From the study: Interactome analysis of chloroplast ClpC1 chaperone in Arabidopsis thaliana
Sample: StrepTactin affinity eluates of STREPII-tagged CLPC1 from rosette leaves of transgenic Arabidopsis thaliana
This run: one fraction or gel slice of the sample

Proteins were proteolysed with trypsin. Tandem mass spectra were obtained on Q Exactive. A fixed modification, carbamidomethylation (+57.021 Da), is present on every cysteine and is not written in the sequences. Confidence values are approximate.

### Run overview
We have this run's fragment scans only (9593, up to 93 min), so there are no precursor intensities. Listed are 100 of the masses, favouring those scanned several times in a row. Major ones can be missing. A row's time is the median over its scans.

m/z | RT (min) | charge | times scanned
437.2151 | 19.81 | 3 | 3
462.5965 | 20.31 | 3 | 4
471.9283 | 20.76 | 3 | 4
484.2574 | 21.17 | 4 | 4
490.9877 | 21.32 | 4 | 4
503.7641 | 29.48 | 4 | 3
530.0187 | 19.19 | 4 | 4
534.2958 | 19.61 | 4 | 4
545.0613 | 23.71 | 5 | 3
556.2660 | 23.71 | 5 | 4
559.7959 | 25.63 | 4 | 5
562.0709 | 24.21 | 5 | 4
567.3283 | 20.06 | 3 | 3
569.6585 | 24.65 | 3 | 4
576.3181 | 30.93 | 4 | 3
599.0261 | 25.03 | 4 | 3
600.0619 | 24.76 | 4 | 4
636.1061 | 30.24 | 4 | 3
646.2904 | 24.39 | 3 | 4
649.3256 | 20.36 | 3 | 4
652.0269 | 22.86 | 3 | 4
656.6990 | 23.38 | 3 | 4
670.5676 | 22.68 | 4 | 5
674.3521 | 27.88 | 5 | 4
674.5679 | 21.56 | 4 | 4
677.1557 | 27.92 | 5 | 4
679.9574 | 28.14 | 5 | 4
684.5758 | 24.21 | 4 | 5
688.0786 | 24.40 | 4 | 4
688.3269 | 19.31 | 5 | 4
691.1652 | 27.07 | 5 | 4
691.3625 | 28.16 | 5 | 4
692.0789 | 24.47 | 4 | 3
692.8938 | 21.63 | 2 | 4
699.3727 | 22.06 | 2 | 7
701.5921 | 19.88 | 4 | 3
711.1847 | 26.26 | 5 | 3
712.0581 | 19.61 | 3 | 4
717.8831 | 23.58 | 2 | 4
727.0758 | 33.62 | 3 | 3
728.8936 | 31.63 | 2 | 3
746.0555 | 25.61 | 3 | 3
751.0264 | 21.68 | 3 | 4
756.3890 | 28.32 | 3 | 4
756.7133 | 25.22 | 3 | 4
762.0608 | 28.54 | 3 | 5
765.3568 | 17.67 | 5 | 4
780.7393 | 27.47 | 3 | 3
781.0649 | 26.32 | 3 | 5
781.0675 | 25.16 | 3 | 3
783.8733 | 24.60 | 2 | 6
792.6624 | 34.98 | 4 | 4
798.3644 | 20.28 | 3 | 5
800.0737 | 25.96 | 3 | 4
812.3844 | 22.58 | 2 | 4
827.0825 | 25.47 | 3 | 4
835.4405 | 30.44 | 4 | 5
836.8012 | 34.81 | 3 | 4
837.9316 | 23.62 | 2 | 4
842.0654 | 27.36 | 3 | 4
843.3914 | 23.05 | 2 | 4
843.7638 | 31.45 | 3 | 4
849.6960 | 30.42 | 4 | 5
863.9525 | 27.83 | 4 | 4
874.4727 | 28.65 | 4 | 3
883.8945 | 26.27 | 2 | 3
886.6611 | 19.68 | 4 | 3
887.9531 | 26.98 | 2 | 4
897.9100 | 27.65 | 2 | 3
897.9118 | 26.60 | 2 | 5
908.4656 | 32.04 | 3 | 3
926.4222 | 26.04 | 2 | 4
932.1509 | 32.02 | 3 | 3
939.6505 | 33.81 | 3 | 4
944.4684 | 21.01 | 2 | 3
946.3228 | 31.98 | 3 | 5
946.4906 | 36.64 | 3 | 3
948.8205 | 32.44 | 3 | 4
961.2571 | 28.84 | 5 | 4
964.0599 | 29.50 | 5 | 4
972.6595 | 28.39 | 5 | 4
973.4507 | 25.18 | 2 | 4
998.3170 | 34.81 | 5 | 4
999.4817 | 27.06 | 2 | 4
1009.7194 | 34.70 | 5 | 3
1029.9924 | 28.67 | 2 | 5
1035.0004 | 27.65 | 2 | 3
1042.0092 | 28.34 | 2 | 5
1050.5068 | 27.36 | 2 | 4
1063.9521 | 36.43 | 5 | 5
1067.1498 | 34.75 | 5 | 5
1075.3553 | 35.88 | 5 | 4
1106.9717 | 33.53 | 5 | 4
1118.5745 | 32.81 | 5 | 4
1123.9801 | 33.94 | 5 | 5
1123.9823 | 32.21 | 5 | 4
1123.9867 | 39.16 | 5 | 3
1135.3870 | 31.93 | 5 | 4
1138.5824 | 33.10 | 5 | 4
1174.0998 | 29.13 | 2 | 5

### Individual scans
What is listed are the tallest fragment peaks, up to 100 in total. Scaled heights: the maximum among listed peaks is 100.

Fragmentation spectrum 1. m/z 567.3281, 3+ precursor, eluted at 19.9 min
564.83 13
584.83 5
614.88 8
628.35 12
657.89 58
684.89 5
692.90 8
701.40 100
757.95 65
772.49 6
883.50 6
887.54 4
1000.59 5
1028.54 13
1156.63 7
Proposed peptide: ANLSSVQIDRELKVK 90%
From: Magnesium-chelatase subunit ChlI-1, chloroplastic (CHLI1, P16127)
Annotated peaks:
y9^2+	564.83
y11^2+	657.89
y12-17^2+	692.90
y12^2+	701.40
y13^2+	757.95
y6	772.49
y7	887.54

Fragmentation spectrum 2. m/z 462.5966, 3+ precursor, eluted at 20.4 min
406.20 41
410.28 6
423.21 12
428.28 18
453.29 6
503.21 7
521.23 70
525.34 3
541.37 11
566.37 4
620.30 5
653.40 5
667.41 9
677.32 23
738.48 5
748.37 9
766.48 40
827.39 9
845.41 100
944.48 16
Proposed peptide: ISLKVPAGVDSGSR 99%
From: Chaperone protein dnaJ A6, chloroplastic (DJA6, Q9SJZ7)
Annotated peaks:
y4	406.20
y9^2+	423.21
int SLKV	428.28
y5	521.23
b5	541.37
y6	620.30
y7	677.32
a8	738.48
b8	766.48
y9-18	827.39
y9	845.41
y10	944.48

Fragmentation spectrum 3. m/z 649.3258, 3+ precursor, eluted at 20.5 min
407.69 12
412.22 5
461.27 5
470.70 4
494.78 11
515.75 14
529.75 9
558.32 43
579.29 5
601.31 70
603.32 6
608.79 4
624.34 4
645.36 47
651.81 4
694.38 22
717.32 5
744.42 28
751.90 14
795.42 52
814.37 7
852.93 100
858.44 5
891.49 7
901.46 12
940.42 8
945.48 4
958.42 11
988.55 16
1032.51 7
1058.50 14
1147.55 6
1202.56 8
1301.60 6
Proposed peptide: SGPDSDGRVSPFVSPGVASK 99%
From: Flocculation protein (DUF1296) (At3g07660, Q0WUY5)
Annotated peaks:
y5	461.27
b10-18^2+	470.70
y10^2+	494.78
y6	558.32
y18^3+	601.31
y7	645.36
y14^2+	694.38
y8	744.42
y15^2+	751.90
y16^2+	795.42
y17^2+	852.93
y9	891.49
y18^2+	901.46
b10-18	940.42
b10	958.42
y10	988.55
b12	1202.56
b13	1301.60

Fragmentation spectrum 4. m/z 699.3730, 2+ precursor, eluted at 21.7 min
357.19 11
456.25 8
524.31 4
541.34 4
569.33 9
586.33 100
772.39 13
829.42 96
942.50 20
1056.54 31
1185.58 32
Proposed peptide: VLENLGADPSNIR 99%
From: Chaperone protein ClpC1, chloroplastic (CLPC1, Q9FI56) (or a close relative)
Annotated peaks:
b4	456.25
b5	569.33
y5	586.33
y7	772.39
y8	829.42
y9	942.50
y10	1056.54
y11	1185.58

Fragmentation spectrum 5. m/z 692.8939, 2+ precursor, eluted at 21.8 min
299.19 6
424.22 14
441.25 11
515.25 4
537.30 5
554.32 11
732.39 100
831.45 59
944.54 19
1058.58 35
Proposed peptide: AAALNIVPTSTGAAK 90%
From: Glyceraldehyde-3-phosphate dehydrogenase GAPA1, chloroplastic (GAPA1, P25856) (or a close relative)
Annotated peaks:
int PTSTGA	515.25
b6-17	537.30
b6	554.32
y8	732.39
y9	831.45
y10	944.54
y11	1058.58

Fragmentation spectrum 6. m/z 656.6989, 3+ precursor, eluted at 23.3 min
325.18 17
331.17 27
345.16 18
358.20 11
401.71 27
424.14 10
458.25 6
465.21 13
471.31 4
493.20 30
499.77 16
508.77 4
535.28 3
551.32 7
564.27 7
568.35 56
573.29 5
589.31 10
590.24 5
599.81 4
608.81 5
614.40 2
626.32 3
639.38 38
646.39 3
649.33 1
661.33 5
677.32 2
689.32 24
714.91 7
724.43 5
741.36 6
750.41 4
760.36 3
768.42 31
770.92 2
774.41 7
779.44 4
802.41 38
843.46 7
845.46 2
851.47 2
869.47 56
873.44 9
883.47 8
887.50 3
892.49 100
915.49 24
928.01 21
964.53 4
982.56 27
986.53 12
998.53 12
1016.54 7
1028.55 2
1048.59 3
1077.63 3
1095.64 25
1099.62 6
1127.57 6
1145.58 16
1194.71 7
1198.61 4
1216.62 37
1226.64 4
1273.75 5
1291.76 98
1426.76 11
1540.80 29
Proposed peptide: IAPEEHPVLLTEAPLNPK 99%
From: Actin-2 (ACT2, Q96292) (or a close relative)
Annotated peaks:
int PLN	325.18
y5-17	551.32
y5	568.35
y6	639.38
y12^2+	646.39
a6	649.33
b6	677.32
int PEEHPV	689.32
y13^2+	714.91
y7-18	750.41
y7	768.42
y14-17^2+	770.92
y14^2+	779.44
a8	845.46
y8-18	851.47
y8	869.47
b8	873.44
y16-18^2+	883.47
y16^2+	892.49
y17^2+	928.01
y9	982.56
b9	986.53
y10-18	1077.63
y10	1095.64
b10	1099.62
y11	1194.71
y12-18	1273.75
y12	1291.76

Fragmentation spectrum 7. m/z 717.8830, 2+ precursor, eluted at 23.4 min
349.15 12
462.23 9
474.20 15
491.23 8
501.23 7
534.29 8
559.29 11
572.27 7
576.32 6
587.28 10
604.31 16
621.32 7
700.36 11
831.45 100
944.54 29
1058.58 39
Proposed peptide: AASFNIIPSSTGAAK 90%
From: Glyceraldehyde-3-phosphate dehydrogenase GAPC2, cytosolic (GAPC2, Q9FX54) (or a close relative)
Annotated peaks:
int SFNI	462.23
b5-17	474.20
b5	491.23
y6	534.29
a6	576.32
b6-17	587.28
b6	604.31
y7	621.32
b7-17	700.36
y9	831.45
y10	944.54
y11	1058.58

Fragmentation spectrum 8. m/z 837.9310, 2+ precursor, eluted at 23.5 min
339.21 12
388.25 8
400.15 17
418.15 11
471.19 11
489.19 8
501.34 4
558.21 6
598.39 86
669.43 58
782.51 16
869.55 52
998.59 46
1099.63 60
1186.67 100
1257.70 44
Proposed peptide: SASGDASTESIAPLQLK 99%
From: Alanine-tRNA ligase, putative (DUF760) (At1g48450, Q9LP80)
Annotated peaks:
y3	388.25
b5-18	400.15
b5	418.15
b6-18	471.19
b6	489.19
y4	501.34
b7-18	558.21
y5	598.39
y6	669.43
y7	782.51
y8	869.55
y9	998.59
y10	1099.63
y11	1186.67
y12	1257.70

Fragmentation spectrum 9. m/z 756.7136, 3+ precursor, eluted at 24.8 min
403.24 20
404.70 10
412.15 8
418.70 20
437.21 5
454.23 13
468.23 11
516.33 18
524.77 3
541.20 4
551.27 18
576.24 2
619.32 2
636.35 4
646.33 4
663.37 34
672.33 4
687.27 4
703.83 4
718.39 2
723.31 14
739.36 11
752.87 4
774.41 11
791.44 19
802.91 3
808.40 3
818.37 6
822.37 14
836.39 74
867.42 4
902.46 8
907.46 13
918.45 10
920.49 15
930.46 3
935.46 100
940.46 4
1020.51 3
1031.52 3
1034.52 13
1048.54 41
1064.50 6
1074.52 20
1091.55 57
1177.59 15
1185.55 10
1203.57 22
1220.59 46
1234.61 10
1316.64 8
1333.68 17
Proposed peptide: LHHLHHCRENQCTSVLVK 45%; else other 55%
From: hypothetical protein (AT9943_LOCUS14510, A0A7G2EU65), if the peptide is right
Annotated peaks:
b7^2+	468.23
y9^2+	524.77
b7	935.46
y9-17	1031.52
y9	1048.54
b8-17	1074.52
b8	1091.55
y10	1177.59
b9-17	1203.57
b9	1220.59
b10-18	1316.64
y11	1333.68

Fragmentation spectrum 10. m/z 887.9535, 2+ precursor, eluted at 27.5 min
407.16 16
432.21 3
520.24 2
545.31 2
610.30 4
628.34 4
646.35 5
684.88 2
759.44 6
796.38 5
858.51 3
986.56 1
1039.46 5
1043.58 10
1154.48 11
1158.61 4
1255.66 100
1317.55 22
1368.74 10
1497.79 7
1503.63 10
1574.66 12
Proposed peptide: NYELPDGQVITIGAER 99%
From: Actin-7 (ACT7, P53492) (or a close relative)
Annotated peaks:
b3	407.16
y4	432.21
b4	520.24
y5	545.31
y12^2+	628.34
y6	646.35
y13^2+	684.88
y7	759.44
y8	858.51
y9	986.56
y10	1043.58
y11	1158.61
y12	1255.66
y13	1368.74
y14	1497.79
Probable co-eluting peptide: VVAWYDNEWGYSQR (2+), giving y5 610.30, y6 796.38, y8 1039.46, y9 1154.48, y10 1317.55, y11 1503.63, y12 1574.66

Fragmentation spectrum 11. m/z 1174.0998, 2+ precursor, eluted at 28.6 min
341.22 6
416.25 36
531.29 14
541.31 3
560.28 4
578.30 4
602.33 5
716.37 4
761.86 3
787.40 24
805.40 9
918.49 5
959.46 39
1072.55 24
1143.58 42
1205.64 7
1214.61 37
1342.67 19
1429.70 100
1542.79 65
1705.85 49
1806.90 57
Proposed peptide: VQLAETYLSQAALGDANADAIGR 99%
From: Ribulose bisphosphate carboxylase/oxygenase activase, chloroplastic (RCA, P10896)
Annotated peaks:
b3	341.22
y4	416.25
y5	531.29
b5	541.31
y6	602.33
y7	716.37
y8	787.40
b7	805.40
b8	918.49
y10	959.46
y11	1072.55
y12	1143.58
y13	1214.61
y14	1342.67
y15	1429.70
y16	1542.79
y17	1705.85
y18	1806.90

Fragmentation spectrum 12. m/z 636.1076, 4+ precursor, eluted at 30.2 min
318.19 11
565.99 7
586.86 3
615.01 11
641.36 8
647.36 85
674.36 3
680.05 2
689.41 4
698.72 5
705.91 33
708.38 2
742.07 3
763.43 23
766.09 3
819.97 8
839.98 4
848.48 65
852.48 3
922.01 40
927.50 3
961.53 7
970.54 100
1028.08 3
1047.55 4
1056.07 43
Proposed peptide: VFAIGNPFGLDHTLTTGVISGLRR 90%
From: Protease Do-like 1, chloroplastic (DEGP1, O22609)
Annotated peaks:
y16^3+	565.99
y11^2+	586.86
y17^3+	615.01
y18^3+	647.36
y13^2+	705.91
y21^3+	742.07
y14^2+	763.43
y15^2+	819.97
y16^2+	848.48
y17^2+	922.01
y18-18^2+	961.53
y18^2+	970.54
y20-17^2+	1047.55
y20^2+	1056.07

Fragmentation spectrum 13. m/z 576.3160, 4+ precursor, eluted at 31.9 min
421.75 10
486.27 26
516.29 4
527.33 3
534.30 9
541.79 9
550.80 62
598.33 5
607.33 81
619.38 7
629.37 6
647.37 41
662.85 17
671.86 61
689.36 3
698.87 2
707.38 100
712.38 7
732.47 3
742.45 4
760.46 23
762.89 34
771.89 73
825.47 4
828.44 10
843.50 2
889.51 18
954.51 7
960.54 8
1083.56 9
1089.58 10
Proposed peptide: KYIELLEAEIEELNRQVGR 99%
From: At1g63610 (F24D7.19, Q9CAC8)
Annotated peaks:
y7^2+	421.75
y8^2+	486.27
b4-18	516.29
b4	534.30
y9-18^2+	541.79
y9^2+	550.80
y5-17	598.33
y10^2+	607.33
a5	619.38
b5-18	629.37
b5	647.37
y11-18^2+	662.85
y11^2+	671.86
y12-17^2+	698.87
y12^2+	707.38
y6-17	712.38
a6	732.47
b6-18	742.45
b6	760.46
y13-18^2+	762.89
y13^2+	771.89
y7-17	825.47
y14^2+	828.44
b7	889.51
y8-17	954.51
b8	960.54
y9-17	1083.56
b9	1089.58

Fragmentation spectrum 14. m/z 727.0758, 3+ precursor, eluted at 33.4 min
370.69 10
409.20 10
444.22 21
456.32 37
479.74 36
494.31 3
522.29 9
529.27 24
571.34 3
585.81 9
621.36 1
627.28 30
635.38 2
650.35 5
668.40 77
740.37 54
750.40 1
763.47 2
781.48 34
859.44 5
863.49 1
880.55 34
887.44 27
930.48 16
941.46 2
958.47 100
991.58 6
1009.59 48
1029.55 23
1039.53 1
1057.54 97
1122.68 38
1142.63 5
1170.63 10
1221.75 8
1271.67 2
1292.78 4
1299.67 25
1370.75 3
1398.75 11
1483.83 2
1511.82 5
Proposed peptide: RGGSPGDLFAVIEVIPDPVLK 99%
From: Uncharacterized protein (C24_LOCUS20762, A0A5S9Y0X2)
Annotated peaks:
b8^2+	370.69
b9^2+	444.22
y4	456.32
b10^2+	479.74
int PDPVL	522.29
b11^2+	529.27
y5	571.34
b12^2+	585.81
b7	627.28
y6	668.40
b8	740.37
y7-18	763.47
y7	781.48
a9	859.44
y8	880.55
b9	887.44
a10	930.48
b10	958.47
y9-18	991.58
y9	1009.59
a11	1029.55
b11-18	1039.53
b11	1057.54
y10	1122.68
a12	1142.63
b12	1170.63
y11	1221.75
a13	1271.67
y12	1292.78
b13	1299.67
a14	1370.75
b14	1398.75
a15	1483.83
b15	1511.82

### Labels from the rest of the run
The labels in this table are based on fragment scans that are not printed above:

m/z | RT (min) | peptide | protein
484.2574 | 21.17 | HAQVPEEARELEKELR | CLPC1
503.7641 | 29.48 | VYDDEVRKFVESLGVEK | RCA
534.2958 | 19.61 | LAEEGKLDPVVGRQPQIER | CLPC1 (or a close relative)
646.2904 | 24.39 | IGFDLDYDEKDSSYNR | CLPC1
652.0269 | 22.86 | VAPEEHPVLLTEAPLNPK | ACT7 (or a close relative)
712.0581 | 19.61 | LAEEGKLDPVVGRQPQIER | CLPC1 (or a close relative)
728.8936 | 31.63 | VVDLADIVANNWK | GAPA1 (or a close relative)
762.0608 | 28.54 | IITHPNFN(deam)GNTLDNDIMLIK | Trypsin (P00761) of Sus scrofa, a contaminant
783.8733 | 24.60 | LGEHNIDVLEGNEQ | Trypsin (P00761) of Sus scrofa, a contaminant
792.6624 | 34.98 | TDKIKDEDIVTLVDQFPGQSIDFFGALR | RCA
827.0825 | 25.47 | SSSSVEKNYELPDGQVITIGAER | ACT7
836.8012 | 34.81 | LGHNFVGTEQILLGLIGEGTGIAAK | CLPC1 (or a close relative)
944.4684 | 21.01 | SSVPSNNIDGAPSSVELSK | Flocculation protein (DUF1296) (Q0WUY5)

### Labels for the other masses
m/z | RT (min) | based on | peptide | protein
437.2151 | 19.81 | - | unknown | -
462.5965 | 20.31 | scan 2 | ISLKVPAGVDSGSR | DJA6
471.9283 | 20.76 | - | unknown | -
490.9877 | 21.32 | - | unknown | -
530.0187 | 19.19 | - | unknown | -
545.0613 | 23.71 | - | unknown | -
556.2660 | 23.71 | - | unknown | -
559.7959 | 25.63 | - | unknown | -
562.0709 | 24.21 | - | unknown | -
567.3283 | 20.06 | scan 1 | ANLSSVQIDRELKVK | CHLI1
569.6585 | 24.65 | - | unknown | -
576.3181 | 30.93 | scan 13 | KYIELLEAEIEELNRQVGR | F24D7.19
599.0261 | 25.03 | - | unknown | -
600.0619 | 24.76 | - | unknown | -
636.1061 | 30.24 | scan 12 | VFAIGNPFGLDHTLTTGVISGLRR | DEGP1
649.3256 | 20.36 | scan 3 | SGPDSDGRVSPFVSPGVASK | Flocculation protein (DUF1296) (Q0WUY5)
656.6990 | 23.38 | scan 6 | IAPEEHPVLLTEAPLNPK | ACT2 (or a close relative)
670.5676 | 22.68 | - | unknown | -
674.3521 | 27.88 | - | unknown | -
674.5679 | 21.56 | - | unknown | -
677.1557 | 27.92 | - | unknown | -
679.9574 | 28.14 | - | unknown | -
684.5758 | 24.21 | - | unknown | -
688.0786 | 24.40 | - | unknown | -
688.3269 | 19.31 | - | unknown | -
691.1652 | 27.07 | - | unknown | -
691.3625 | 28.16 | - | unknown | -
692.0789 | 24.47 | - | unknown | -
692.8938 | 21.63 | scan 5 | AAALNIVPTSTGAAK | GAPA1 (or a close relative)
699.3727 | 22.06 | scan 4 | VLENLGADPSNIR | CLPC1 (or a close relative)
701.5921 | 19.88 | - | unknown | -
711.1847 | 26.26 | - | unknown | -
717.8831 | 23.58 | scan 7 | AASFNIIPSSTGAAK | GAPC2 (or a close relative)
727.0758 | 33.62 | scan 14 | RGGSPGDLFAVIEVIPDPVLK | Uncharacterized protein (A0A5S9Y0X2)
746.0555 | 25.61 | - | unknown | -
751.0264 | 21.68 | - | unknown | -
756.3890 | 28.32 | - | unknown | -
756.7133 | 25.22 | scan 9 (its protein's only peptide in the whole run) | LHHLHHCRENQCTSVLVK (only a guess) | hypothetical protein (A0A7G2EU65), if the peptide is right (rests on one peptide)
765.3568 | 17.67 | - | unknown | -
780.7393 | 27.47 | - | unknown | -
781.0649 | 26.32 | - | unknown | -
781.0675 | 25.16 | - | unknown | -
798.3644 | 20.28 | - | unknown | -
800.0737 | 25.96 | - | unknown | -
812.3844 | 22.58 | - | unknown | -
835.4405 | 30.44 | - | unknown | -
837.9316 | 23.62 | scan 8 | SASGDASTESIAPLQLK | Alanine-tRNA ligase, putative (DUF760) (Q9LP80)
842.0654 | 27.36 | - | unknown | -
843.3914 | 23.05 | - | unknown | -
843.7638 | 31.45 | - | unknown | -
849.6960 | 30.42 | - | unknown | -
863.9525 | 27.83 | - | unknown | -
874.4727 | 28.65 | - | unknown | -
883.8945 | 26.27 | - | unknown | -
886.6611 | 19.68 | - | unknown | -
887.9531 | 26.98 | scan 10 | NYELPDGQVITIGAER | ACT7 (or a close relative)
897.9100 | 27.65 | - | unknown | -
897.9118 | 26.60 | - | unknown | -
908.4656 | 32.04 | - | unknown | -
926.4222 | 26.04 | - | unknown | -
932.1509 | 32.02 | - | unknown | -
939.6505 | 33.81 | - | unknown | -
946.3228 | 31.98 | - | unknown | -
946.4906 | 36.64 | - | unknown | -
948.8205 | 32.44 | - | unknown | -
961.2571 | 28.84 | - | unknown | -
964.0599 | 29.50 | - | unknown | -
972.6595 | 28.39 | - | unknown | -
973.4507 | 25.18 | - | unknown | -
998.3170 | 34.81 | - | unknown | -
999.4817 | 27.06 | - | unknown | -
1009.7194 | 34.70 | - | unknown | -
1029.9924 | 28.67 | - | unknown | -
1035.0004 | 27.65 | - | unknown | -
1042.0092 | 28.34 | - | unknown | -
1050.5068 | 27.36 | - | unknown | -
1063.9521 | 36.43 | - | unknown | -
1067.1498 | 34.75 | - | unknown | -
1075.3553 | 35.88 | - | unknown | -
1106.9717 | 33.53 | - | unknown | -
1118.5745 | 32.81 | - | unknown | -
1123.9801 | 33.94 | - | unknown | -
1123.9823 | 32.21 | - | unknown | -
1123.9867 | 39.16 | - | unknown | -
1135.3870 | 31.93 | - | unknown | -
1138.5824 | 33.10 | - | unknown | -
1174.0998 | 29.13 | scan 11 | VQLAETYLSQAALGDANADAIGR | RCA

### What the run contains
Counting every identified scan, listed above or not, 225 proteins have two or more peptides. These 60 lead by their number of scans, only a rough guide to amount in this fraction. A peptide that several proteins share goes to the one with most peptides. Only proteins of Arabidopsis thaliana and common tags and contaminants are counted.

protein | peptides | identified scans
Chaperone protein ClpC1, chloroplastic (CLPC1, Q9FI56) | 68 | 285
Trypsin (P00761, Sus scrofa), a common contaminant | 25 | 137
Ribulose bisphosphate carboxylase/oxygenase activase, chloroplastic (RCA, P10896) | 29 | 85
At1g63610 (F24D7.19, Q9CAC8) | 23 | 76
ATP synthase subunit alpha, chloroplastic (atpA, P56757) | 27 | 59
Polyadenylate-binding protein RBP47A (RBP47A, F4I3B3) | 14 | 50
Glyceraldehyde-3-phosphate dehydrogenase GAPC2, cytosolic (GAPC2, Q9FX54) | 18 | 48
Chaperone protein dnaJ A6, chloroplastic (DJA6, Q9SJZ7) | 25 | 43
Probable inactive shikimate kinase like 2, chloroplastic (SKL2, O82290) | 25 | 42
Glyceraldehyde-3-phosphate dehydrogenase GAPA1, chloroplastic (GAPA1, P25856) | 20 | 40
Elongation factor Tu, chloroplastic (TUFA, P17745) | 18 | 35
Alanine-tRNA ligase, putative (DUF760) (At1g48450, Q9LP80) | 20 | 34
At2g20550 (At2g20550, Q9SIL4) | 15 | 34
Actin-7 (ACT7, P53492) | 15 | 33
Nitrilase 1 (NIT1, P32961) | 16 | 32
Uncharacterized protein (C24_LOCUS20762, A0A5S9Y0X2) | 14 | 28
Protease Do-like 1, chloroplastic (DEGP1, O22609) | 14 | 26
Flocculation protein (DUF1296) (At3g07660, Q0WUY5) | 13 | 22
Actin-2 (ACT2, Q96292) (or a close relative) | 7 | 20
Phosphoglycerate kinase 1, chloroplastic (PGK1, Q9LD57) | 16 | 19
Phosphoribulokinase, chloroplastic (At1g32060, P25697) | 14 | 18
Glyceraldehyde-3-phosphate dehydrogenase GAPB, chloroplastic (GAPB, P25857) | 12 | 18
Ferredoxin--NADP reductase, leaf isozyme 1, chloroplastic (LFNR1, Q9FKW6) | 12 | 16
Tubulin alpha-2 chain (TUBA2, B9DGT7) (or a close relative) | 11 | 16
5-methyltetrahydropteroyltriglutamate--homocysteine methyltransferase 1 (MS1, O50008) | 12 | 15
Small ribosomal subunit protein bS1c (RPS1, Q93VC7) | 12 | 15
Glycolate oxidase 1 (GLO1, Q9LRR9) | 11 | 15
Glyceraldehyde-3-phosphate dehydrogenase GAPA2, chloroplastic (GAPA2, Q9LPW0) | 9 | 15
Protochlorophyllide reductase B, chloroplastic (PORB, P21218) | 10 | 14
Tubulin beta-4 chain (TUBB4, P24636) | 9 | 14
GDSL esterase/lipase ESM1 (ESM1, Q9LJG3) | 8 | 14
Transketolase-1, chloroplastic (TKL-1, Q8RWV0) | 10 | 13
NAD(P)H-quinone oxidoreductase subunit H, chloroplastic (ndhH, P56753) | 10 | 13
Fructose-bisphosphate aldolase 2, chloroplastic (FBA2, Q944G9) | 9 | 13
Elongation factor 1-alpha 1 (A1, P0DH99) | 8 | 13
5-amino-6-(5-phospho-D-ribitylamino)uracil phosphatase, chloroplastic (PYRP2, Q9LDD5) | 8 | 13
Protein ASPARTIC PROTEASE IN GUARD CELL 1 (ASPG1, Q9LS40) | 7 | 13
Isocitrate dehydrogenase [NAD] regulatory subunit 1, mitochondrial (IDH1, Q8LFC0) | 10 | 12
Ribulose bisphosphate carboxylase large chain (rbcL, O03042) | 8 | 12
Cysteine proteinase RD21A (RD21A, P43297) | 5 | 12
Large ribosomal subunit protein uL1c (RPL1, Q9LY66) | 10 | 11
Ribulose bisphosphate carboxylase/oxygenase activase, chloroplastic (At1g73110, A0A5S9WTY3) | 10 | 11
Chloroplast stem-loop binding protein of 41 kDa b, chloroplastic (CSP41B, Q9SA52) | 9 | 11
Wound-responsive family protein (At5g66050, Q8GWL4) | 9 | 11
14-3-3-like protein GF14 chi (GRF1, P42643) | 7 | 11
Eukaryotic aspartyl protease family protein (F15G16.210, Q9M356) | 7 | 11
ATP synthase subunit alpha, mitochondrial (ATPA, P92549) | 8 | 10
Large ribosomal subunit protein uL10y (RPP0B, Q42112) | 8 | 10
Ferredoxin--NADP reductase, leaf isozyme 2, chloroplastic (LFNR2, Q8W493) | 8 | 10
Elongation factor Tu, mitochondrial (TUFA, Q9ZT91) | 7 | 10
F14M2.10 protein (F14M2.10, Q9LQ30) | 6 | 10
Keratin, type II cytoskeletal 1 (KRT1, P04264, Homo sapiens), a common contaminant | 9 | 9
PB1 domain-containing protein (AN1_LOCUS7164, A0A654EQW2) | 8 | 9
5'-adenylylsulfate reductase 2, chloroplastic (APR2, P92981) | 7 | 9
Haloacid dehalogenase-like hydrolase superfamily protein (A0A097PQ70) | 7 | 9
Magnesium-chelatase subunit ChlI-1, chloroplastic (CHLI1, P16127) | 6 | 9
Beta carbonic anhydrase 1, chloroplastic (BCA1, P27140) | 6 | 9
26S proteasome non-ATPase regulatory subunit 14 homolog (RPN11, Q9LT08) | 5 | 9
hypothetical protein (At3g29240, A0A384KBC8) | 5 | 9
Glutamine synthetase, chloroplastic/mitochondrial (GLN2, Q43127) | 8 | 8